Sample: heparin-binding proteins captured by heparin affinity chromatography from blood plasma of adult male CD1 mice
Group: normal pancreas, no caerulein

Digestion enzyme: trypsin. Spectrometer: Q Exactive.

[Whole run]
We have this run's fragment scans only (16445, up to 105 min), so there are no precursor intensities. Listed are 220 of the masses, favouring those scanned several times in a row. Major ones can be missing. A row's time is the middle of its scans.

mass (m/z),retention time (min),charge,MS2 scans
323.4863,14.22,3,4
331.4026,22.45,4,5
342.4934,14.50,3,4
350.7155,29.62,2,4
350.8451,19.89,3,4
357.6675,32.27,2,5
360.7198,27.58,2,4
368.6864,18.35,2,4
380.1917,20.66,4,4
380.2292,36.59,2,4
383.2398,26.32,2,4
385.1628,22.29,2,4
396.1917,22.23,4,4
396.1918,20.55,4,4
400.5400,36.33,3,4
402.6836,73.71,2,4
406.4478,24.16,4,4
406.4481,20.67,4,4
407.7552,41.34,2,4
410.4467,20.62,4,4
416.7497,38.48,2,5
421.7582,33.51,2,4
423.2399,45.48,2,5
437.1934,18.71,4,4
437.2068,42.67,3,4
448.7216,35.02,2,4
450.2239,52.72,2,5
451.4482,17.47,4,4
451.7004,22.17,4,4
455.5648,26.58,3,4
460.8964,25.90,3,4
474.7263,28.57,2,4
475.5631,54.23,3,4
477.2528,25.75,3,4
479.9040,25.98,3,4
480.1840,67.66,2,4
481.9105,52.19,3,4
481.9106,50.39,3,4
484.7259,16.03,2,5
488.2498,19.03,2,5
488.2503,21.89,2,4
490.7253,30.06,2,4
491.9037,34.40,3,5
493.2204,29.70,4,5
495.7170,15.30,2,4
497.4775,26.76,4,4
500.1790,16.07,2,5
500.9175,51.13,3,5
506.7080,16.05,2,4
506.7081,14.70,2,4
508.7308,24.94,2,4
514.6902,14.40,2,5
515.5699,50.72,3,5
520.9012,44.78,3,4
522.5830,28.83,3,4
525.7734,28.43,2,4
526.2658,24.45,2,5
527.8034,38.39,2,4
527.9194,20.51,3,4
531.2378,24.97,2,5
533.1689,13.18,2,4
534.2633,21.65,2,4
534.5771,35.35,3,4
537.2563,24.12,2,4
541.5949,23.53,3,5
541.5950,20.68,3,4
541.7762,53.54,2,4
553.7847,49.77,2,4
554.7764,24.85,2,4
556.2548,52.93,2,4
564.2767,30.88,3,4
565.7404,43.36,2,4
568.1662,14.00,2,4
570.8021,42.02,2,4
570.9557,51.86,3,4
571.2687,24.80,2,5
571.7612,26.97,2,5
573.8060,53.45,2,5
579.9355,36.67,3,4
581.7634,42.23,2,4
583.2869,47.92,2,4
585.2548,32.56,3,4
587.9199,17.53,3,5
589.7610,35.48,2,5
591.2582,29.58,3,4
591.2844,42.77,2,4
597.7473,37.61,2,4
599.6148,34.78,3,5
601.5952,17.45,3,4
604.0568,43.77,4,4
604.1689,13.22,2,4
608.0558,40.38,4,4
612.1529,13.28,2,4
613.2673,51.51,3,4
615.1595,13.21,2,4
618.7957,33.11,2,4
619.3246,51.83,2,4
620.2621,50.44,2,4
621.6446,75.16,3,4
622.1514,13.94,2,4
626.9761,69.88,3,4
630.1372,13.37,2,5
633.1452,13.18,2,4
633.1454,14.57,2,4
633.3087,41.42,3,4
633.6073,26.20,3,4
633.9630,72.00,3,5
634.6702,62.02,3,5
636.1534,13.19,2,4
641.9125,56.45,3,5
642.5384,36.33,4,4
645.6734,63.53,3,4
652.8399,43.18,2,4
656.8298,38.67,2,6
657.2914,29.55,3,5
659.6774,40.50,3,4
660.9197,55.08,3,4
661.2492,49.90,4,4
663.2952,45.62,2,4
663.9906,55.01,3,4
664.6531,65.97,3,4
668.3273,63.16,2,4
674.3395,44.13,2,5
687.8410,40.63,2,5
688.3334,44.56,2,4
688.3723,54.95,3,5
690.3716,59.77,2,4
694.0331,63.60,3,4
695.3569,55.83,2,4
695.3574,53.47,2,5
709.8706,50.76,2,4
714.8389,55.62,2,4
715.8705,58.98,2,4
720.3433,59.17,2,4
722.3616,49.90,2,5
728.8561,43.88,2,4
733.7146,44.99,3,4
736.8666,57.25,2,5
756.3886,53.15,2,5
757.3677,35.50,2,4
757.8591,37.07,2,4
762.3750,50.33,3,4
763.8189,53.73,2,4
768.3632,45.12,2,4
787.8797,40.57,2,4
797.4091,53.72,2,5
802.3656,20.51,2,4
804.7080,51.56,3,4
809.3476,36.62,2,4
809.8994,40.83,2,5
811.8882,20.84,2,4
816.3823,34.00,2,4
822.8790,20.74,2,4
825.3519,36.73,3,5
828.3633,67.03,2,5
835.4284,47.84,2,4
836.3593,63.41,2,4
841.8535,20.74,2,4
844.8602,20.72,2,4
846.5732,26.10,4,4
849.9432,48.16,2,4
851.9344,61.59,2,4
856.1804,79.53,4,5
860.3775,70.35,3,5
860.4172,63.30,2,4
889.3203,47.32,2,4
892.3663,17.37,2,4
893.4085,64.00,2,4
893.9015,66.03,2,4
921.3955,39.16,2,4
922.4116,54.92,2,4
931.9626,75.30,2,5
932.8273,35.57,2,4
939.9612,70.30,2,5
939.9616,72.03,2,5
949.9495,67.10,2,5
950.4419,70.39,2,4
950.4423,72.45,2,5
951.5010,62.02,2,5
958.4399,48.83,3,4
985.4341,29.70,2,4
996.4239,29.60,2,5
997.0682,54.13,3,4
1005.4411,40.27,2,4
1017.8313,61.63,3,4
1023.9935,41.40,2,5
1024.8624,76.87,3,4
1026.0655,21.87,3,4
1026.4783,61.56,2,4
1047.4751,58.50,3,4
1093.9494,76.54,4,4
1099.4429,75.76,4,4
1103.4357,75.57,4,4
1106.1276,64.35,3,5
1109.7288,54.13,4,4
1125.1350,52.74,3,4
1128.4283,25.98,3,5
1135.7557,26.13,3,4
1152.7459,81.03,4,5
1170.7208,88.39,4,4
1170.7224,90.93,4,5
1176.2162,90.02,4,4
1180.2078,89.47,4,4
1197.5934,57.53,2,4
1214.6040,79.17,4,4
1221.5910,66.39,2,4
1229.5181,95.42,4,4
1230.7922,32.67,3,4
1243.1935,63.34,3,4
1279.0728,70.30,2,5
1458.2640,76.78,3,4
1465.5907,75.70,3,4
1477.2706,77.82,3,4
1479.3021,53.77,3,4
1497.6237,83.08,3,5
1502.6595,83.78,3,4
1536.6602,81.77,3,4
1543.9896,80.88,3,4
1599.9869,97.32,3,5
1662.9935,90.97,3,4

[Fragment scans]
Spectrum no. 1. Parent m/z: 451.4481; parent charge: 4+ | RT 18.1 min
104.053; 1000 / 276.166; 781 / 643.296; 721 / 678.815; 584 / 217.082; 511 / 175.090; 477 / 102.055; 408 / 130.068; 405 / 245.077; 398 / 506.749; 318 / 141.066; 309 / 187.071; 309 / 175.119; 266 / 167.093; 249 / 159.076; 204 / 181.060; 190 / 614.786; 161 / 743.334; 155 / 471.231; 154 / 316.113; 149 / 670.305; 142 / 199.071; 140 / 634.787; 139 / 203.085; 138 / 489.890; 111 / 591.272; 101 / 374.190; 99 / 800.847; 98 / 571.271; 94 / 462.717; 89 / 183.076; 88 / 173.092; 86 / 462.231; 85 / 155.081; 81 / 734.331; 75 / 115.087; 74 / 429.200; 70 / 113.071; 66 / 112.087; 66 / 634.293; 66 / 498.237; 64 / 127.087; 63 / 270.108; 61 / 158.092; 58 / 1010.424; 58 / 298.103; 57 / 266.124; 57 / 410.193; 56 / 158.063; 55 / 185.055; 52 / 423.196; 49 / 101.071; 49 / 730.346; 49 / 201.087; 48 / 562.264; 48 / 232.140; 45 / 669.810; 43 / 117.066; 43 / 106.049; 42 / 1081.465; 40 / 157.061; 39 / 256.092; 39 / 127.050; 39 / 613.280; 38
Candidate: MADEAGSEAH(+57.02)REGETR (90%)
Interpreted peaks: 102.055: imm. E; 104.053: imm. M; 112.087: imm. R-NH3; 158.092: y1-NH3; 159.076: AD-CO internal; 173.092: EA-CO internal; 175.090: a2; 175.119: y1; 183.076: EA-H2O internal; 187.071: AD internal; 199.071: SE-H2O internal; 201.087: EA internal; 203.085: b2; 217.082: SE internal; 245.077: DE internal; 266.124: AH(+57.02) internal; 276.166: y2; 298.103: ADE-H2O internal; 316.113: ADE internal; 374.190: y6²⁺; 410.193: y10³⁺; 429.200: y11³⁺; 462.231: y4; 462.717: y7-NH3²⁺; 471.231: y7²⁺; 498.237: y8-NH3²⁺; 506.749: y8²⁺; 562.264: y9-H2O²⁺; 571.271: y9²⁺; 591.272: y5; 614.786: y10²⁺; 634.293: y11-H2O²⁺; 634.787: y11-NH3²⁺; 643.296: y11²⁺; 669.810: y12-H2O²⁺; 670.305: y12-NH3²⁺; 678.815: y12²⁺; 730.346: y6-NH3; 734.331: y13-H2O²⁺; 743.334: y13²⁺; 800.847: y14²⁺

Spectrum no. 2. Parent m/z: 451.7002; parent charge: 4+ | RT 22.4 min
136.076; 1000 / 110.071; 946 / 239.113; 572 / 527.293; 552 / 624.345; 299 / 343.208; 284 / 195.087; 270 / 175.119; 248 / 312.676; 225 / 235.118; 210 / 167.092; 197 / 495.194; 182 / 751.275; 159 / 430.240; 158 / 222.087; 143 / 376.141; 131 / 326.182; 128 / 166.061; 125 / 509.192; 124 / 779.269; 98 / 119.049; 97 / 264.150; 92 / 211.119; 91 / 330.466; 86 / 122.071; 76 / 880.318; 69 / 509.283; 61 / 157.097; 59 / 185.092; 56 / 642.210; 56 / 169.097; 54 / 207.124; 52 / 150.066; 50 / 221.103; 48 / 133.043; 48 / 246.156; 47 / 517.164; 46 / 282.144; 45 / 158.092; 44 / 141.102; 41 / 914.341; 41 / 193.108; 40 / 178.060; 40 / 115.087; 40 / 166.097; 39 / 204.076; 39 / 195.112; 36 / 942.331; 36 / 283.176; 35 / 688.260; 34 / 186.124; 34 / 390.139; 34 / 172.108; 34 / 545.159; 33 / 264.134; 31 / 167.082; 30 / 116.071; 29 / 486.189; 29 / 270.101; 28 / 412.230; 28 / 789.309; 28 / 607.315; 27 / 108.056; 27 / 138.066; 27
Candidate: THPHSC(+57.02)C(+57.02)HYPPSPAR (99%)
Interpreted peaks: 110.071: imm. H; 133.043: imm. C(cam); 136.076: imm. Y; 141.102: PA-CO internal; 157.097: PS-CO internal; 158.092: y1-NH3; 167.082: PS-H2O internal; 169.097: PA internal; 172.108: y3²⁺; 175.119: y1; 185.092: PS internal; 195.112: PP internal; 207.124: HP-CO internal; 211.119: a2; 221.103: b2-H2O; 235.118: HP internal; 239.113: b2; 246.156: y2; 264.134: PPS-H2O internal; 264.150: y5²⁺; 282.144: PPS internal; 312.676: y6²⁺; 326.182: y3-NH3; 343.208: y3; 412.230: y4-H2O; 430.240: y4; 509.192: b8²⁺; 509.283: y5-H2O; 527.293: y5; 545.159: HSC(+57.02)C(+57.02) internal; 607.315: y6-NH3; 624.345: y6; 642.210: PHSC(+57.02)C(+57.02) internal; 779.269: PHSC(+57.02)C(+57.02)H internal; 880.318: b7

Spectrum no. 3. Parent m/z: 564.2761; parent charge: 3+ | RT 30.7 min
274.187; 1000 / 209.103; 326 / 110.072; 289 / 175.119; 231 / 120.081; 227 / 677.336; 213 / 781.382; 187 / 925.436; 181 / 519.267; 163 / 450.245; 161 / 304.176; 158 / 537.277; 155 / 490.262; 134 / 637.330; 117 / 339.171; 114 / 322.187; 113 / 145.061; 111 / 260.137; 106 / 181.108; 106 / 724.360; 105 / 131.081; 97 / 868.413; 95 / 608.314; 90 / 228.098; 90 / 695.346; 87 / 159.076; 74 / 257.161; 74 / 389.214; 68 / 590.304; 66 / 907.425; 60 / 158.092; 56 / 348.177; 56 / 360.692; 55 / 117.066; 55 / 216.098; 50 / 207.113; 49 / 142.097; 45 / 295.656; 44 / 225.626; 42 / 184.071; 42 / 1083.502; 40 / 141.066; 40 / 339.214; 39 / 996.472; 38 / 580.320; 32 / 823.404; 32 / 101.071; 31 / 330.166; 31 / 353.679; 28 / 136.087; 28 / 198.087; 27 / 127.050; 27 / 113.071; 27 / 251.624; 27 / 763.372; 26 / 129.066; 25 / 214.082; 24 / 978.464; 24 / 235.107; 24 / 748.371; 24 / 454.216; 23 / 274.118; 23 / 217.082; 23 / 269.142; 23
Candidate: HALQSASAGSGSFTDVR (99%)
Interpreted peaks: 101.071: imm. Q; 110.072: imm. H; 117.066: GS-CO internal; 120.081: imm. F; 127.050: GS-H2O internal; 129.066: AG internal; 131.081: SA-CO internal; 141.066: SA-H2O internal; 145.061: GS internal; 158.092: y1-NH3; 159.076: SA internal; 175.119: y1; 181.108: a2; 198.087: QS-H2O internal; 207.113: SF-CO internal; 209.103: b2; 216.098: QS internal; 217.082: TD internal; 225.626: b4²⁺; 235.107: SF internal; 257.161: y2-NH3; 260.137: b5-H2O²⁺; 269.142: b5²⁺; 274.187: y2; 295.656: b6-H2O²⁺; 304.176: b3-H2O; 322.187: b3; 339.171: b7-H2O²⁺; 348.177: b7²⁺; 353.679: y6-H2O²⁺; 389.214: y3; 450.245: b4; 454.216: y9-H2O²⁺; 490.262: y4; 519.267: b5-H2O; 537.277: b5; 580.320: a6; 590.304: b6-H2O; 608.314: b6; 637.330: y5; 677.336: b7-H2O; 695.346: b7; 724.360: y6; 748.371: b8-H2O; 763.372: y7-H2O; 781.382: y7; 823.404: b9; 868.413: y8; 907.425: y9-H2O; 925.436: y9; 978.464: y10-H2O; 996.472: y10; 1083.502: y11

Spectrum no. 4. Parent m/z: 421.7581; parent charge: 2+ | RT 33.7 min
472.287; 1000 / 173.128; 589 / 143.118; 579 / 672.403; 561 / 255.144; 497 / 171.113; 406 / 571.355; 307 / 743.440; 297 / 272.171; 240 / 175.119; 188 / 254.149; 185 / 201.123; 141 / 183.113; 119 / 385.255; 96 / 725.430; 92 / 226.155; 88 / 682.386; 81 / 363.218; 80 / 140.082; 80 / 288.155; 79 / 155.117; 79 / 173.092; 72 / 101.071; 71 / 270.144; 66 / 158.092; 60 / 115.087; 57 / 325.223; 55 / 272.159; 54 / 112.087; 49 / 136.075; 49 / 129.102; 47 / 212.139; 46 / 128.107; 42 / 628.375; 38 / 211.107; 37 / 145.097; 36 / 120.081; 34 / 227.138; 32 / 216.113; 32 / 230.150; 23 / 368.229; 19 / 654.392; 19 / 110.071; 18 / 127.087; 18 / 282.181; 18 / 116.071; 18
Candidate: VATVSLPR (99%)
Interpreted peaks: 112.087: imm. R-NH3; 143.118: a2; 145.097: AT-CO internal; 158.092: y1-NH3; 171.113: b2; 173.092: AT internal; 173.128: TV-CO internal; 175.119: y1; 183.113: TV-H2O internal; 201.123: TV internal; 254.149: b3-H2O; 255.144: y2-NH3; 270.144: TVS-H2O internal; 272.159: b3; 272.171: y2; 288.155: TVS internal; 363.218: y7-H2O²⁺; 368.229: y3-NH3; 385.255: y3; 472.287: y4; 654.392: y6-H2O; 672.403: y6; 725.430: y7-H2O; 743.440: y7

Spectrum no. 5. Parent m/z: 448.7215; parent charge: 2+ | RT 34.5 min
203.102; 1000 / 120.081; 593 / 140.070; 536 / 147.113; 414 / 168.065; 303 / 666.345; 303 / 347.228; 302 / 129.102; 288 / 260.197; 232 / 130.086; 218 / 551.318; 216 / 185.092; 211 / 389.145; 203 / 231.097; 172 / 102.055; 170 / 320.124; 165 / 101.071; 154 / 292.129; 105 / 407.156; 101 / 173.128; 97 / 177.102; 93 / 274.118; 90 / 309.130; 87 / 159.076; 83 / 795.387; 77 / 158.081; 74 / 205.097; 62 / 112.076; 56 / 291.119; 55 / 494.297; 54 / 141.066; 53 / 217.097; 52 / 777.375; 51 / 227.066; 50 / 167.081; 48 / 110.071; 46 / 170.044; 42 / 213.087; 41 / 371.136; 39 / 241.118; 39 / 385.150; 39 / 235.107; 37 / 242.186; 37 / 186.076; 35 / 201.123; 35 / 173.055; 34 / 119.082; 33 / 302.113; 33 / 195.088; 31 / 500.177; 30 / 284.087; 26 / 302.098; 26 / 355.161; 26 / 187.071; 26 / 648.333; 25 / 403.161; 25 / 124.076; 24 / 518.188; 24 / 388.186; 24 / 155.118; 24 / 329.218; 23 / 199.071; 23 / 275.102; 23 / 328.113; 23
Candidate: TEDGFSLK (99%)
Interpreted peaks: 102.055: imm. E; 120.081: imm. F; 129.102: y1-H2O; 130.086: y1-NH3; 147.113: y1; 173.055: DG internal; 173.128: SL-CO internal; 177.102: GF-CO internal; 201.123: SL internal; 203.102: a2; 205.097: GF internal; 213.087: b2-H2O; 217.097: FS-H2O internal; 231.097: b2; 235.107: FS internal; 242.186: y2-H2O; 260.197: y2; 274.118: GFS-H2O internal; 284.087: EDG-H2O internal; 292.129: GFS internal; 302.098: EDG internal; 320.124: DGF internal; 328.113: b3-H2O; 329.218: y3-H2O; 347.228: y3; 407.156: DGFS internal; 494.297: y4; 551.318: y5; 648.333: y6-H2O; 666.345: y6; 777.375: y7-H2O; 795.387: y7

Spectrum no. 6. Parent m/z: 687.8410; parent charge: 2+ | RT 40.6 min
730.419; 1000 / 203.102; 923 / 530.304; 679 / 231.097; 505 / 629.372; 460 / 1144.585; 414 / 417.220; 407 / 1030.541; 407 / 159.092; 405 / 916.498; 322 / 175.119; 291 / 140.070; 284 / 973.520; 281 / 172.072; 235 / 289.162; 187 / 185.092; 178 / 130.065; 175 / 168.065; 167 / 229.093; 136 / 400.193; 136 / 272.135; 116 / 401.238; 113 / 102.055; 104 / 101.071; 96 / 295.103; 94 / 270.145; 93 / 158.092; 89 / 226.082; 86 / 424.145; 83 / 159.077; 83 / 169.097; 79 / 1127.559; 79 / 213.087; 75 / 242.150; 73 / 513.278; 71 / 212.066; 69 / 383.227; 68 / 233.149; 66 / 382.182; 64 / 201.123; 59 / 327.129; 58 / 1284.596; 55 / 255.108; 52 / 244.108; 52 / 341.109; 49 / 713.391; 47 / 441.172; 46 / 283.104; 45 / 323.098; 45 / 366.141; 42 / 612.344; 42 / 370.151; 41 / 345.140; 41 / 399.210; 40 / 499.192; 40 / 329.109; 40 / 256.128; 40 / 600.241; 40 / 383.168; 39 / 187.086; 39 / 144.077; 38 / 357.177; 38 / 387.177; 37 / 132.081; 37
Candidate: TENGGWTVIQNR (99%)
Interpreted peaks: 101.071: imm. Q; 102.055: imm. E; 144.077: NG-CO internal; 158.092: y1-NH3; 159.092: imm. W; 172.072: NG internal; 175.119: y1; 201.123: TV internal; 203.102: a2; 213.087: b2-H2O; 229.093: NGG internal; 231.097: b2; 242.150: IQ internal; 244.108: GW internal; 272.135: y2-NH3; 289.162: y2; 327.129: b3-H2O; 345.140: b3; 399.210: y3-H2O; 400.193: y3-NH3; 417.220: y3; 441.172: b5-H2O; 513.278: y4-NH3; 530.304: y4; 612.344: y5-NH3; 629.372: y5; 713.391: y6-NH3; 730.419: y6; 916.498: y7; 973.520: y8; 1030.541: y9; 1127.559: y10-NH3; 1144.585: y10

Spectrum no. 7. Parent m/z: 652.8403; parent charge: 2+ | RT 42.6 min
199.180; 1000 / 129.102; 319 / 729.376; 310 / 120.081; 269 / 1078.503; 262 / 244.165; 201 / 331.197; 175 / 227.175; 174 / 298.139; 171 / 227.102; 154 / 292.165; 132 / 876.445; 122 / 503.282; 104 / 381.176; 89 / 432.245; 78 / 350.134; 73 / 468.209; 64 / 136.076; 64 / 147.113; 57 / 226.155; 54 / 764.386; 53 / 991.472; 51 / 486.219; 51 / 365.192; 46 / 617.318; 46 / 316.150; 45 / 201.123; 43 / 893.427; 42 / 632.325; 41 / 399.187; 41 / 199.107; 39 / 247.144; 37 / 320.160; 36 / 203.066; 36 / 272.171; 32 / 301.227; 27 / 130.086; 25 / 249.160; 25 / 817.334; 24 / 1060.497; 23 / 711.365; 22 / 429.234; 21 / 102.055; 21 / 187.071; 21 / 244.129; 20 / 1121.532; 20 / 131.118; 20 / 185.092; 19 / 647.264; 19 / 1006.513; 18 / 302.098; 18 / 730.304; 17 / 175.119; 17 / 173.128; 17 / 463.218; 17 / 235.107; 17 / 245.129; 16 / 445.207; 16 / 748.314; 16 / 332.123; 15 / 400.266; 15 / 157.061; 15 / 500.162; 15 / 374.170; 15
Candidate: LISDFPEATSPK (99%)
Interpreted peaks: 102.055: imm. E; 120.081: imm. F; 129.102: y1-H2O; 130.086: y1-NH3; 147.113: y1; 173.128: IS-CO internal; 185.092: SP internal; 199.107: PE-CO internal; 199.180: a2; 201.123: IS internal; 203.066: SD internal; 226.155: y2-H2O; 227.102: PE internal; 227.175: b2; 244.165: y2; 245.129: FP internal; 298.139: PEA internal; 316.150: ISD internal; 331.197: y3; 332.123: SDF-H2O internal; 350.134: SDF internal; 365.192: y7²⁺; 374.170: FPE internal; 399.187: PEAT internal; 429.234: b4; 432.245: y4; 445.207: FPEA internal; 463.218: ISDF internal; 486.219: PEATS internal; 503.282: y5; 632.325: y6; 711.365: y7-H2O; 729.376: y7; 876.445: y8; 991.472: y9; 1060.497: y10-H2O; 1078.503: y10

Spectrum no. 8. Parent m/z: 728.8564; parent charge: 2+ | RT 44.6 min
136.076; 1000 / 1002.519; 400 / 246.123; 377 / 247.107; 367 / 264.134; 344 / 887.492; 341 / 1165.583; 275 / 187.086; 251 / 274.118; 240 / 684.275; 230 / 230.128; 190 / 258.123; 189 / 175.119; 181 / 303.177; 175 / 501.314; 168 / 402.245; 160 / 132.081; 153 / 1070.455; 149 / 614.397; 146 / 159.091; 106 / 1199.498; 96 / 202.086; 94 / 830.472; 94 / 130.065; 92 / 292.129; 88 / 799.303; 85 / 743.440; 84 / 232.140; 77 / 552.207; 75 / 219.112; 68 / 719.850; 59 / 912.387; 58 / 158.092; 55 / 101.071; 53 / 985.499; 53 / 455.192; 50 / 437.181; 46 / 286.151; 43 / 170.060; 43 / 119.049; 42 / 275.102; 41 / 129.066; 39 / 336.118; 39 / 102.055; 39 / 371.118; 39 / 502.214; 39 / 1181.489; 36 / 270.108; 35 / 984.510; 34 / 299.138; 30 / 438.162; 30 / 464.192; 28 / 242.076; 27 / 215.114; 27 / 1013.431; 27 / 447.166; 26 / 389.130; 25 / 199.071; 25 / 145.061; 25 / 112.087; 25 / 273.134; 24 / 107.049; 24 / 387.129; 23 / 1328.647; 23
Candidate: QYYDGSEIVVAGR (99%)
Interpreted peaks: 101.071: a1; 102.055: imm. E; 112.087: imm. R-NH3; 129.066: AG internal; 136.076: imm. Y; 145.061: GS internal; 158.092: y1-NH3; 175.119: y1; 215.114: y2-NH3; 232.140: y2; 264.134: a2; 274.118: b2-H2O; 275.102: b2-NH3; 286.151: y3-NH3; 292.129: b2; 303.177: y3; 336.118: YDG internal; 389.130: DGSE internal; 402.245: y4; 437.181: b3-H2O; 438.162: b3-NH3; 455.192: b3; 501.314: y5; 552.207: b4-H2O; 614.397: y6; 719.850: precursor-H2O²⁺; 743.440: y7; 830.472: y8; 887.492: y9; 984.510: y10-H2O; 985.499: y10-NH3; 1002.519: y10; 1165.583: y11; 1328.647: y12
Another precursor seems to contribute: AWEGTLDGYC(+57.02)ER (2+, m/z 728.81): 258.123: b2; 464.192: y3; 684.275: y5; 799.303: y6; 912.387: y7; 1013.431: y8; 1070.455: y9; 1199.498: y10

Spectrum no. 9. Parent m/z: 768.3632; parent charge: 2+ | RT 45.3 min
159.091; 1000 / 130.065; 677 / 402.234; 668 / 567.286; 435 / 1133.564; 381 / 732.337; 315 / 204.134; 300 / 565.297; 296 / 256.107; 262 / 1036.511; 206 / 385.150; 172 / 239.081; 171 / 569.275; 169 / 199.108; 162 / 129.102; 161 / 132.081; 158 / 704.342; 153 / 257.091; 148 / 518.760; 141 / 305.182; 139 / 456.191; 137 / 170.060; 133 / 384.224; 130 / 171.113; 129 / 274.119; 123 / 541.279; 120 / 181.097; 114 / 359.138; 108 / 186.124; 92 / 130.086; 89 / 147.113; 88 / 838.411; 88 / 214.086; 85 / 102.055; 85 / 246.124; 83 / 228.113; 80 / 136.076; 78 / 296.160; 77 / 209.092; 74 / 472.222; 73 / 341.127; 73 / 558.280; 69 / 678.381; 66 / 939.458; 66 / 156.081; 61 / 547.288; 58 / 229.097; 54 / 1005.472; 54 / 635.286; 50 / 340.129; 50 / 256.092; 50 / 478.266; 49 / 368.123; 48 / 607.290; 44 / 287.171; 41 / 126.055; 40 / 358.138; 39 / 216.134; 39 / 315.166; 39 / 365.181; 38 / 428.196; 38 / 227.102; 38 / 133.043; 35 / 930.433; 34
Candidate: WSEPPTC(+57.02)IYPTGK (99%)
Interpreted peaks: 102.055: imm. E; 129.102: y1-H2O; 130.086: y1-NH3; 133.043: imm. C(cam); 136.076: imm. Y; 147.113: y1; 159.091: imm. W; 171.113: PT-CO internal; 181.097: PT-H2O internal; 186.124: y2-H2O; 199.108: PT internal; 204.134: y2; 209.092: EP-H2O internal; 227.102: EP internal; 246.124: a2; 256.107: b2-H2O; 274.119: b2; 287.171: y3-H2O; 296.160: PPT internal; 305.182: y3; 341.127: PTC(+57.02)-H2O internal; 359.138: PTC(+57.02) internal; 384.224: y4-H2O; 385.150: b3-H2O; 402.234: y4; 456.191: PPTC(+57.02) internal; 472.222: PTC(+57.02)I internal; 518.760: y9²⁺; 547.288: y5-H2O; 558.280: y10-H2O²⁺; 565.297: y5; 567.286: y10²⁺; 569.275: PPTC(+57.02)I internal; 635.286: PTC(+57.02)IY internal; 678.381: y6; 732.337: PPTC(+57.02)IY internal; 838.411: y7; 939.458: y8; 1036.511: y9; 1133.564: y10

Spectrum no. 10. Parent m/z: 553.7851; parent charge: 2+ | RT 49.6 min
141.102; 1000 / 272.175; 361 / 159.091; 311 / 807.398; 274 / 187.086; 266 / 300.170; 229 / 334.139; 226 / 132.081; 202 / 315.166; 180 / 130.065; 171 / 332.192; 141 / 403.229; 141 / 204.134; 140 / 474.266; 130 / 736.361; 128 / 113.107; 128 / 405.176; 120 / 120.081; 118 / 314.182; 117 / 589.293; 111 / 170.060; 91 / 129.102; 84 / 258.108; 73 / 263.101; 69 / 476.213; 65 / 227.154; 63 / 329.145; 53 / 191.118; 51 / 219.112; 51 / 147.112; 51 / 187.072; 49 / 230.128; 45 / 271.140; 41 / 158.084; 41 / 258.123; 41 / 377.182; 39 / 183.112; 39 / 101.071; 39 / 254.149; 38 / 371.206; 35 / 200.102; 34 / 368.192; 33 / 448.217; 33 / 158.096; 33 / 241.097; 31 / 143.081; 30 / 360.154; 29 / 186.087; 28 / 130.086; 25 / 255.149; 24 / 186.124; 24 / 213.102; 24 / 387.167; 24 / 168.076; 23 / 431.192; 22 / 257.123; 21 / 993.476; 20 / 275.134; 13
Candidate: LWAFDAAQGK (99%)
Interpreted peaks: 101.071: imm. Q; 120.081: imm. F; 129.102: y1-H2O; 130.086: y1-NH3; 147.112: y1; 159.091: imm. W; 186.124: y2-H2O; 204.134: y2; 257.123: AQG internal; 258.108: DAA internal; 271.140: AAQ internal; 272.175: a2; 300.170: b2; 314.182: y3-H2O; 315.166: y3-NH3; 332.192: y3; 334.139: AFD internal; 371.206: b3; 403.229: y4; 405.176: AFDA internal; 474.266: y5; 589.293: y6; 736.361: y7; 807.398: y8; 993.476: y9

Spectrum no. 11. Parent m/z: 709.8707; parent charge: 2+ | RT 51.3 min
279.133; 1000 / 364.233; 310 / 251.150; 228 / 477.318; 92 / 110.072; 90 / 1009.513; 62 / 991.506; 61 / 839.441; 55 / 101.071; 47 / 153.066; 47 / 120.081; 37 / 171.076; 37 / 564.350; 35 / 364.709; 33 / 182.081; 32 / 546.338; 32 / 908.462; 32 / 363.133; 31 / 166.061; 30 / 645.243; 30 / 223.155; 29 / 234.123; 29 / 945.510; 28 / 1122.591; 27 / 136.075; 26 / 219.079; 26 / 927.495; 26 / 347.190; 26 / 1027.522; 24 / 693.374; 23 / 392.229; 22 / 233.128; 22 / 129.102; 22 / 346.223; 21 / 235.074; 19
Candidate: IHLISM(+15.99)QSTIPY (99%)
Interpreted peaks: 101.071: imm. Q; 110.072: imm. H; 136.075: imm. Y; 182.081: y1; 223.155: a2; 235.074: SM(+15.99) internal; 251.150: b2; 279.133: y2; 346.223: b3-H2O; 347.190: b6-H2O²⁺; 363.133: SM(+15.99)Q internal; 364.233: b3; 477.318: b4; 546.338: b5-H2O; 564.350: b5; 693.374: b6-H2O; 839.441: b7; 908.462: b8-H2O; 991.506: y9-CH4SO; 1009.513: b9-H2O; 1027.522: b9; 1122.591: b10-H2O

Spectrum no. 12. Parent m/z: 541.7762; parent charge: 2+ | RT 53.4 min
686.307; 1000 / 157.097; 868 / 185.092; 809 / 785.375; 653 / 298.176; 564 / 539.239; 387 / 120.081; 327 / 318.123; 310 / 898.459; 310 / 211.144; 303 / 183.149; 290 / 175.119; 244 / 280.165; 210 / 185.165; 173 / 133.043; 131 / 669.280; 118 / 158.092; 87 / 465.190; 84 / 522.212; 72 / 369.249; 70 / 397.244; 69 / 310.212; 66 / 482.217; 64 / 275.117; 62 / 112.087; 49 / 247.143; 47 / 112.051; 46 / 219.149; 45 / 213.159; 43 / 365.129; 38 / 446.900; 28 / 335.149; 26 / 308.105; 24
Candidate: SPLVFGFC(+57.02)R (99%)
Interpreted peaks: 112.087: imm. R-NH3; 120.081: imm. F; 133.043: imm. C(cam); 157.097: a2; 158.092: y1-NH3; 175.119: y1; 183.149: PL-CO internal; 185.092: b2; 185.165: LV-CO internal; 211.144: PL internal; 213.159: LV internal; 219.149: VF-CO internal; 247.143: VF internal; 280.165: b3-H2O; 298.176: b3; 308.105: FC(+57.02) internal; 310.212: PLV internal; 318.123: y2-NH3; 335.149: y2; 365.129: GFC(+57.02) internal; 369.249: a4; 397.244: b4; 465.190: y3-NH3; 482.217: y3; 522.212: y4-NH3; 539.239: y4; 669.280: y5-NH3; 686.307: y5; 785.375: y6; 898.459: y7

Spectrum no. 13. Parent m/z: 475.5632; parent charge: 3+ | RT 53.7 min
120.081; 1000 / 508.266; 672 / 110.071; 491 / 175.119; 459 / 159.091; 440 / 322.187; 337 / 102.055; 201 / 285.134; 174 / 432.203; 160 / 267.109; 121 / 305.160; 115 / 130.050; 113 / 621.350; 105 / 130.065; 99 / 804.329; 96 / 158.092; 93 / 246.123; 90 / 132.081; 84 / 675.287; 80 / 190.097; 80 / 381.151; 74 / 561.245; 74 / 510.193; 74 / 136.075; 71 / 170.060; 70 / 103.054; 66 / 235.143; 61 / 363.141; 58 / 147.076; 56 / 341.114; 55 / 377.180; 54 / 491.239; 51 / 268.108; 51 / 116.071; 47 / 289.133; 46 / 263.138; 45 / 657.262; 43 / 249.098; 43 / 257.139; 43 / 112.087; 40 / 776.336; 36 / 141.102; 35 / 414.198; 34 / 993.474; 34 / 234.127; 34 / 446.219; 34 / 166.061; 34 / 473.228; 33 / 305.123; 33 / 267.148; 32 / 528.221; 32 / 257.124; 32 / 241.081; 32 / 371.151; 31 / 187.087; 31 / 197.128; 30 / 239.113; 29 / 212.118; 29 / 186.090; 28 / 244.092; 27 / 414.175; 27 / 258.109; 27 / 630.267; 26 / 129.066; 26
Candidate: FFHENELWFR (90%); FHFENELWFR (10%)
Two adjacent residues could be the other way round.
Interpreted peaks (first sequence): 102.055: imm. E; 110.071: imm. H; 112.087: imm. R-NH3; 120.081: imm. F; 158.092: y1-NH3; 159.091: imm. W; 175.119: y1; 239.113: HE-CO internal; 244.092: EN internal; 246.123: y3-NH3²⁺; 249.098: HE-H2O internal; 257.139: FH-CO internal; 267.109: HE internal; 267.148: a2; 285.134: FH internal; 305.160: y2-NH3; 322.187: y2; 363.141: HEN-H2O internal; 381.151: HEN internal; 414.175: FHE internal; 432.203: b3; 491.239: y3-NH3; 508.266: y3; 510.193: HENE internal; 528.221: FHEN internal; 561.245: b4; 621.350: y4; 675.287: b5; 776.336: a6; 804.329: b6; 993.474: y7

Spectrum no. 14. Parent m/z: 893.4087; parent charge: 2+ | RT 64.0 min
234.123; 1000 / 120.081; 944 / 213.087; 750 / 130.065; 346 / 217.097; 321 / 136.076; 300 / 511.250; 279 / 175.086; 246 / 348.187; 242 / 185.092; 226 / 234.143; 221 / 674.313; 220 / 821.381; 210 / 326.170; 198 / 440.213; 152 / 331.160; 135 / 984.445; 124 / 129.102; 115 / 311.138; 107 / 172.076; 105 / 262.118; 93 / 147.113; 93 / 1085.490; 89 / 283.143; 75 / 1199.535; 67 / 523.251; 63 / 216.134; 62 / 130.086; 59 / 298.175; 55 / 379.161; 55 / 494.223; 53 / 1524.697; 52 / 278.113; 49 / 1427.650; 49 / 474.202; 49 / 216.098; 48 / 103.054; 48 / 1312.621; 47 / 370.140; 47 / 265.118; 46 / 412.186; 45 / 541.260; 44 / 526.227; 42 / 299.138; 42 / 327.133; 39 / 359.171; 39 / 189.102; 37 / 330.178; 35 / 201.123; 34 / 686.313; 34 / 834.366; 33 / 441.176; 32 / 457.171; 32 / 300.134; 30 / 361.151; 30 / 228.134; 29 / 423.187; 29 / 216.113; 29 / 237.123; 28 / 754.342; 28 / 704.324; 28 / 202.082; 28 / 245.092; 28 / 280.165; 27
Candidate: NFPDLNTYFYYNSK (99%)
Interpreted peaks: 120.081: imm. F; 129.102: y1-H2O; 130.086: y1-NH3; 136.076: imm. Y; 147.113: y1; 185.092: PD-CO internal; 202.082: NS internal; 213.087: PD internal; 216.098: NT internal; 216.134: y2-H2O; 228.134: LN internal; 234.123: a2; 234.143: y2; 237.123: TY-CO internal; 245.092: b2-NH3; 262.118: b2; 265.118: TY internal; 278.113: YN internal; 283.143: YF-CO internal; 299.138: YY-CO internal; 311.138: YF internal; 326.170: PDL internal; 327.133: YY internal; 330.178: y3-H2O; 331.160: y3-NH3; 348.187: y3; 359.171: b3; 361.151: NTY-H2O internal; 379.161: NTY internal; 412.186: TYF internal; 440.213: PDLN internal; 441.176: YYN internal; 457.171: b4-NH3; 474.202: b4; 494.223: y4-NH3; 511.250: y4; 526.227: NTYF internal; 541.260: PDLNT internal; 674.313: y5; 704.324: PDLNTY internal; 754.342: y12-NH3²⁺; 821.381: y6; 984.445: y7; 1085.490: y8; 1199.535: y9; 1312.621: y10; 1427.650: y11; 1524.697: y12

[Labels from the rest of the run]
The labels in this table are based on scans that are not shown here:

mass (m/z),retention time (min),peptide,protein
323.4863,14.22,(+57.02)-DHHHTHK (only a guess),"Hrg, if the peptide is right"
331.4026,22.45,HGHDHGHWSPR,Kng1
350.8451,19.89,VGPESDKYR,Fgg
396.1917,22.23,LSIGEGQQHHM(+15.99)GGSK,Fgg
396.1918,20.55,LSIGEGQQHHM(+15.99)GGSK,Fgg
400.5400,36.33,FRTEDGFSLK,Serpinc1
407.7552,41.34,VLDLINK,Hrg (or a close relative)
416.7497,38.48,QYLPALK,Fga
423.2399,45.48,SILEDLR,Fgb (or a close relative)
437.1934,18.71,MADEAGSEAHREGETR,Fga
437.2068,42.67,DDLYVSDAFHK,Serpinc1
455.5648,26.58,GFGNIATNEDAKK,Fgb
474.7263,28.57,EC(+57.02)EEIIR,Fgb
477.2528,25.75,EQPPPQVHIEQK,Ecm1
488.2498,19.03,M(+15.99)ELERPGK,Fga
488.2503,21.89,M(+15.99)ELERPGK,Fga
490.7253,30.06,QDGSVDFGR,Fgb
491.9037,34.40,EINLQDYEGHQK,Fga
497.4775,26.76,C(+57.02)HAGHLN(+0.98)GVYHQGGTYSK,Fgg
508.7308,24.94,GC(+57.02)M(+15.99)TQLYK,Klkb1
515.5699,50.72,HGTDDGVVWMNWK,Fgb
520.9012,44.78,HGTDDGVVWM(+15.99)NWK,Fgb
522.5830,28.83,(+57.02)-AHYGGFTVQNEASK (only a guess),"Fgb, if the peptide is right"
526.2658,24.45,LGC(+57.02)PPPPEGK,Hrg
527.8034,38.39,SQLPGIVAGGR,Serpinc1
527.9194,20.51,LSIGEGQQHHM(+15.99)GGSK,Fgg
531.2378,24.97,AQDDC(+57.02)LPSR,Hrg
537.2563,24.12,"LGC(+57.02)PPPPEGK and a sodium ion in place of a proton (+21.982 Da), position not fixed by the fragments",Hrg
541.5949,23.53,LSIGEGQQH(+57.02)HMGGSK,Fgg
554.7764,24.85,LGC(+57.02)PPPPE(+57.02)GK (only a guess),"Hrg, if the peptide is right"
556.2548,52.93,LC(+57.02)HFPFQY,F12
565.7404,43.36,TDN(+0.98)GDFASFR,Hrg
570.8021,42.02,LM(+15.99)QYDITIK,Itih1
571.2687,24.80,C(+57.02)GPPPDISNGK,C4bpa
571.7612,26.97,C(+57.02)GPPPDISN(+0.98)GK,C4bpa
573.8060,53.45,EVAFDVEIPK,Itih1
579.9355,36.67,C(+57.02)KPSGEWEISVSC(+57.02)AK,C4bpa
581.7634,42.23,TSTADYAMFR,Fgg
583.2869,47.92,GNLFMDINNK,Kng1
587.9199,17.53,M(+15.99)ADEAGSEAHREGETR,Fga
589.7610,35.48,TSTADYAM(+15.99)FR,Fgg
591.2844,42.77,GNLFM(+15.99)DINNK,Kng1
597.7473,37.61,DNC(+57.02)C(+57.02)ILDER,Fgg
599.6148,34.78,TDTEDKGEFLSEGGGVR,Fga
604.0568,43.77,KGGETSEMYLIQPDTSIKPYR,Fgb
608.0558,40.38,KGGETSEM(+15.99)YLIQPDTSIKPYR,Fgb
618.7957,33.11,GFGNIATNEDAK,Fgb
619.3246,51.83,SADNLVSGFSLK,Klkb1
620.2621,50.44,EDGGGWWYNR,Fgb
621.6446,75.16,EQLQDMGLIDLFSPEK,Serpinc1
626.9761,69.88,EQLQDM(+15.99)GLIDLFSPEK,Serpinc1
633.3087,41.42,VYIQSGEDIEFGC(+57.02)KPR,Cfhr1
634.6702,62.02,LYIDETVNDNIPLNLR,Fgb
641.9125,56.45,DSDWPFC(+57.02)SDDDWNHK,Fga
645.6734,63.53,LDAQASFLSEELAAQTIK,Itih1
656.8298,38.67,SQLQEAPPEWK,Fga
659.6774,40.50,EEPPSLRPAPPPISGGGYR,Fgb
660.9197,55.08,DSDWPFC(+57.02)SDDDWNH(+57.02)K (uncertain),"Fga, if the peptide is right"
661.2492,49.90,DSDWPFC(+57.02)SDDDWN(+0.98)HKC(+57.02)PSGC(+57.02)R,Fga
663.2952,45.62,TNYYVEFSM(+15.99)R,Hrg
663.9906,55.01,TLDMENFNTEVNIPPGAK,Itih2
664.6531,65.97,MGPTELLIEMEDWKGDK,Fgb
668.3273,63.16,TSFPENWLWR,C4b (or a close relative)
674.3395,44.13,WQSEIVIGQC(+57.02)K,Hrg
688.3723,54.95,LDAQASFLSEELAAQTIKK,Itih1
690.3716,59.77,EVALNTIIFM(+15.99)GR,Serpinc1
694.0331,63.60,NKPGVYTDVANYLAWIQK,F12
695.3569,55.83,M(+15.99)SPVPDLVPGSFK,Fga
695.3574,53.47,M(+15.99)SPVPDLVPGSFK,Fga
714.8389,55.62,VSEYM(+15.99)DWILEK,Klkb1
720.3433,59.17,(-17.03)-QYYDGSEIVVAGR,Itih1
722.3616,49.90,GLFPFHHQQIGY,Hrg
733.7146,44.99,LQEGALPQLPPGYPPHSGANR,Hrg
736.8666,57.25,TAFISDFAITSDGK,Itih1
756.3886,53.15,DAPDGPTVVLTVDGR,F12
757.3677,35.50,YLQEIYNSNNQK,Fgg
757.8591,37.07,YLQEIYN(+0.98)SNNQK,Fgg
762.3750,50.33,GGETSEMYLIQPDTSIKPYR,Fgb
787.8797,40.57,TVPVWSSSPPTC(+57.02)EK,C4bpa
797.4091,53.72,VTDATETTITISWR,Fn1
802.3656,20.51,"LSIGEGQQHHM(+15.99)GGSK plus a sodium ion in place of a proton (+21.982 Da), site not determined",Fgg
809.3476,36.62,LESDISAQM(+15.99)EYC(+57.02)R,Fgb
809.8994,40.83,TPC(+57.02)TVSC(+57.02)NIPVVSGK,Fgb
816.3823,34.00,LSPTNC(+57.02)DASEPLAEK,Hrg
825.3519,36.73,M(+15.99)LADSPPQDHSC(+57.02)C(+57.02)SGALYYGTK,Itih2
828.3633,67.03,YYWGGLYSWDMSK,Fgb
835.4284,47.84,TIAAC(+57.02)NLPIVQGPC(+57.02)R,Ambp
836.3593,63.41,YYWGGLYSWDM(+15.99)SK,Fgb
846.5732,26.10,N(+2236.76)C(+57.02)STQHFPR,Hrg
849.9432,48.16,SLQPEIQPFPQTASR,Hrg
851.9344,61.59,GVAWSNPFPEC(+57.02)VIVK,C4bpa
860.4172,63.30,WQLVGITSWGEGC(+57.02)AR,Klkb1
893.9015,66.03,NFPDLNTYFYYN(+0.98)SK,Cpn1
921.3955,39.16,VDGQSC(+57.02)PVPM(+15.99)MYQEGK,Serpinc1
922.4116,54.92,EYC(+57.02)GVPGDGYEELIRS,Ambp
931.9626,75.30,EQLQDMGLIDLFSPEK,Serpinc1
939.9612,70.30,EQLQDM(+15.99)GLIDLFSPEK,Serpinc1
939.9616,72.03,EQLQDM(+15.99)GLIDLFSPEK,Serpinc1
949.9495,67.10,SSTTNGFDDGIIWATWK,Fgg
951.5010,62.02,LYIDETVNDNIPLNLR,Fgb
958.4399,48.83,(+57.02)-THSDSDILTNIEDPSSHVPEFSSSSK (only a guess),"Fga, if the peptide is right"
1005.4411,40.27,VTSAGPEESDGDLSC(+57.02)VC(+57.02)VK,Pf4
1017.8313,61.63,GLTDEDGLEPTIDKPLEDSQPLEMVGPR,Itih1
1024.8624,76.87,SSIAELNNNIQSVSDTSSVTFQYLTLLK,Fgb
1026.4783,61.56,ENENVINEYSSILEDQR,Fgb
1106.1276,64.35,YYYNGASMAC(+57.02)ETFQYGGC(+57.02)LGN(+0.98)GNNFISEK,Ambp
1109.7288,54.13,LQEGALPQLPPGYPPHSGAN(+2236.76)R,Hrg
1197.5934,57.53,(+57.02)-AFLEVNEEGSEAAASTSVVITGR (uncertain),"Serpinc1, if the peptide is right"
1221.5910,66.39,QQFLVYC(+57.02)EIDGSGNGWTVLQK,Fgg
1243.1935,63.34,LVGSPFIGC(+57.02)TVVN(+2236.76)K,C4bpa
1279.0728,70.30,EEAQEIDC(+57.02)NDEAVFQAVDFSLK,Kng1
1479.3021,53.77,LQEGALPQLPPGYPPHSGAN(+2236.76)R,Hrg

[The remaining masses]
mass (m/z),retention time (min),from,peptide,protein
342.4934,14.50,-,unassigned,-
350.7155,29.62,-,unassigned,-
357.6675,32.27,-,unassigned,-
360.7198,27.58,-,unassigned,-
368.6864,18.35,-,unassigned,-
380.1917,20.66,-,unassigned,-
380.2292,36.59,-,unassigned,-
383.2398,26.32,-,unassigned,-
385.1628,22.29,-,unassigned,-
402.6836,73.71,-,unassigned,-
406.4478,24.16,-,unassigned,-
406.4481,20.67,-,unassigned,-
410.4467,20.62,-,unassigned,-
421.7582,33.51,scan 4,VATVSLPR,"Trypsin (P00761) of Sus scrofa, a contaminant"
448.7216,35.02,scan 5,TEDGFSLK,Serpinc1
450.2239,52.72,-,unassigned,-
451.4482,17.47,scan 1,MADEAGSEAH(+57.02)REGETR,Fga
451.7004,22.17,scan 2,THPHSC(+57.02)C(+57.02)HYPPSPAR,Ecm1
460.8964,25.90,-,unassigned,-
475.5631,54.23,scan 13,FFHENELWFR,F12
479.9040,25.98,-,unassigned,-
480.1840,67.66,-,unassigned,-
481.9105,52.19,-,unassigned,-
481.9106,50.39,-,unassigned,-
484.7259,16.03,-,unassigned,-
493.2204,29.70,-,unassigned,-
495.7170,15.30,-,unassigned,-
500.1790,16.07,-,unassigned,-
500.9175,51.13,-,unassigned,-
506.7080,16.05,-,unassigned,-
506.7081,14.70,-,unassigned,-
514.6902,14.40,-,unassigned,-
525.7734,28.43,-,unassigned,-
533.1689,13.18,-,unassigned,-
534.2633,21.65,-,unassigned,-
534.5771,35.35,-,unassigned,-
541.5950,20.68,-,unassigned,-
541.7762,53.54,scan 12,SPLVFGFC(+57.02)R,Hrg
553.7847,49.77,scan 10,LWAFDAAQGK,Ambp
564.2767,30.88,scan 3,HALQSASAGSGSFTDVR,Fn1
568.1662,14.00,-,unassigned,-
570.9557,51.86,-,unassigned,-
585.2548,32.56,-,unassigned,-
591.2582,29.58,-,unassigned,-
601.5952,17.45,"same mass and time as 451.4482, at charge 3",MADEAGSEAH(+57.02)REGETR,Fga
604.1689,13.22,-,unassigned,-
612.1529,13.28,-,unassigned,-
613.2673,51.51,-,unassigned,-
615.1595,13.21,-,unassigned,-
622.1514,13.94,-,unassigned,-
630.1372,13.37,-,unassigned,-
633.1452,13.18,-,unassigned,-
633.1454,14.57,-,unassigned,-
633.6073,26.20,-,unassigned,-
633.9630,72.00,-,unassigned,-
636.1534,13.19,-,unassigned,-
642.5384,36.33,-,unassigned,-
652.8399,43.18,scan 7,LISDFPEATSPK,Kng1
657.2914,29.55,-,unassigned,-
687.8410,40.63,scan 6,TENGGWTVIQNR,Fgb
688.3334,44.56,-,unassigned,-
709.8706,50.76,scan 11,IHLISM(+15.99)QSTIPY,Fgg
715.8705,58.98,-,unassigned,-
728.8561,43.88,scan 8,QYYDGSEIVVAGR,Itih1
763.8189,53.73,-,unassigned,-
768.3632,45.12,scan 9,WSEPPTC(+57.02)IYPTGK,Cfhr1
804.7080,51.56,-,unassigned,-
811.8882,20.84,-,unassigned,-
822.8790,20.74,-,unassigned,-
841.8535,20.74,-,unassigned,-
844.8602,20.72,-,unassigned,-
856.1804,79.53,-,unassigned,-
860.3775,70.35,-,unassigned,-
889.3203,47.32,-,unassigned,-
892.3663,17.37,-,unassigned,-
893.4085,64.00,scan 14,NFPDLNTYFYYNSK,Cpn1
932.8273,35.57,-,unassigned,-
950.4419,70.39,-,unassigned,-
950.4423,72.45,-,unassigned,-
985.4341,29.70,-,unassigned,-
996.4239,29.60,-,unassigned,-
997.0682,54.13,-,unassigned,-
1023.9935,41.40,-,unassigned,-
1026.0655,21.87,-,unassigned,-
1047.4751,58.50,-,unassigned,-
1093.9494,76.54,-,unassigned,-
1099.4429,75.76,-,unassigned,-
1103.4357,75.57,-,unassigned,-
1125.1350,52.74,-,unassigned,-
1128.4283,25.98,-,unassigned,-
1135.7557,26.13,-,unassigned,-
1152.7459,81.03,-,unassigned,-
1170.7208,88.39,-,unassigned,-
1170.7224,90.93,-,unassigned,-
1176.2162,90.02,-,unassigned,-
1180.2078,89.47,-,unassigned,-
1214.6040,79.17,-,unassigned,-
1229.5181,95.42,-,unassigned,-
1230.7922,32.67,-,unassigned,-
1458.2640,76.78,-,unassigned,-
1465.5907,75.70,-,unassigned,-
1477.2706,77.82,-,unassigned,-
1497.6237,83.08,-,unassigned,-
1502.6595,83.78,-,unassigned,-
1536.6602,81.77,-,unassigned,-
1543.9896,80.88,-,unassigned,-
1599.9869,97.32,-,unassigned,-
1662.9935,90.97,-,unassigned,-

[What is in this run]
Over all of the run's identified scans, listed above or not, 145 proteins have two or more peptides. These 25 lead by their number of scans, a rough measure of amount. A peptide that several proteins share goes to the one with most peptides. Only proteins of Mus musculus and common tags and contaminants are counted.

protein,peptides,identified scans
"Antithrombin-III (Serpinc1, P32261)",50,511
"Fibrinogen beta chain (Fgb, Q8K0E8)",102,458
"Fibronectin (Fn1, P11276)",147,433
"Fibrinogen alpha chain (Fga, E9PV24)",58,295
"Histidine-rich glycoprotein (Hrg, Q9ESB3)",54,281
"Fibrinogen gamma chain (Fgg, Q8VCM7)",63,262
"Inter-alpha-trypsin inhibitor heavy chain H1 (Itih1, Q61702)",87,235
"Kininogen-1 (Kng1, O08677)",55,185
"Complement C2 (Gm20547, B8JJN0)",65,152
"Extracellular matrix protein 1 (Ecm1, Q61508)",50,143
"Inter-alpha-trypsin inhibitor heavy chain H2 (Itih2, Q61703)",50,141
"Plasma kallikrein (Klkb1, P26262)",55,140
"Coagulation factor XII (F12, Q80YC5)",57,139
"C4b-binding protein (C4bpa, P08607)",18,99
"Coagulation factor V (F5, O88783)",58,93
"Thrombospondin-1 (Thbs1, P35441)",44,93
"Inter alpha-trypsin inhibitor, heavy chain 4 (Itih4, A6X935)",43,89
"Complement C4-B (C4b, P01029)",56,85
"Complement factor H-related 1 (Cfhr1, Q61406)",27,68
"Protein AMBP (Ambp, Q07456)",21,63
"Lactotransferrin (Ltf, P08071)",41,62
"Gelsolin (Gsn, P13020)",30,59
"Apolipoprotein B-100 (Apob, E9Q414)",43,51
"Carboxypeptidase N catalytic chain (Cpn1, Q9JJN5)",17,50
"Complement factor H (Cfh, P06909)",38,43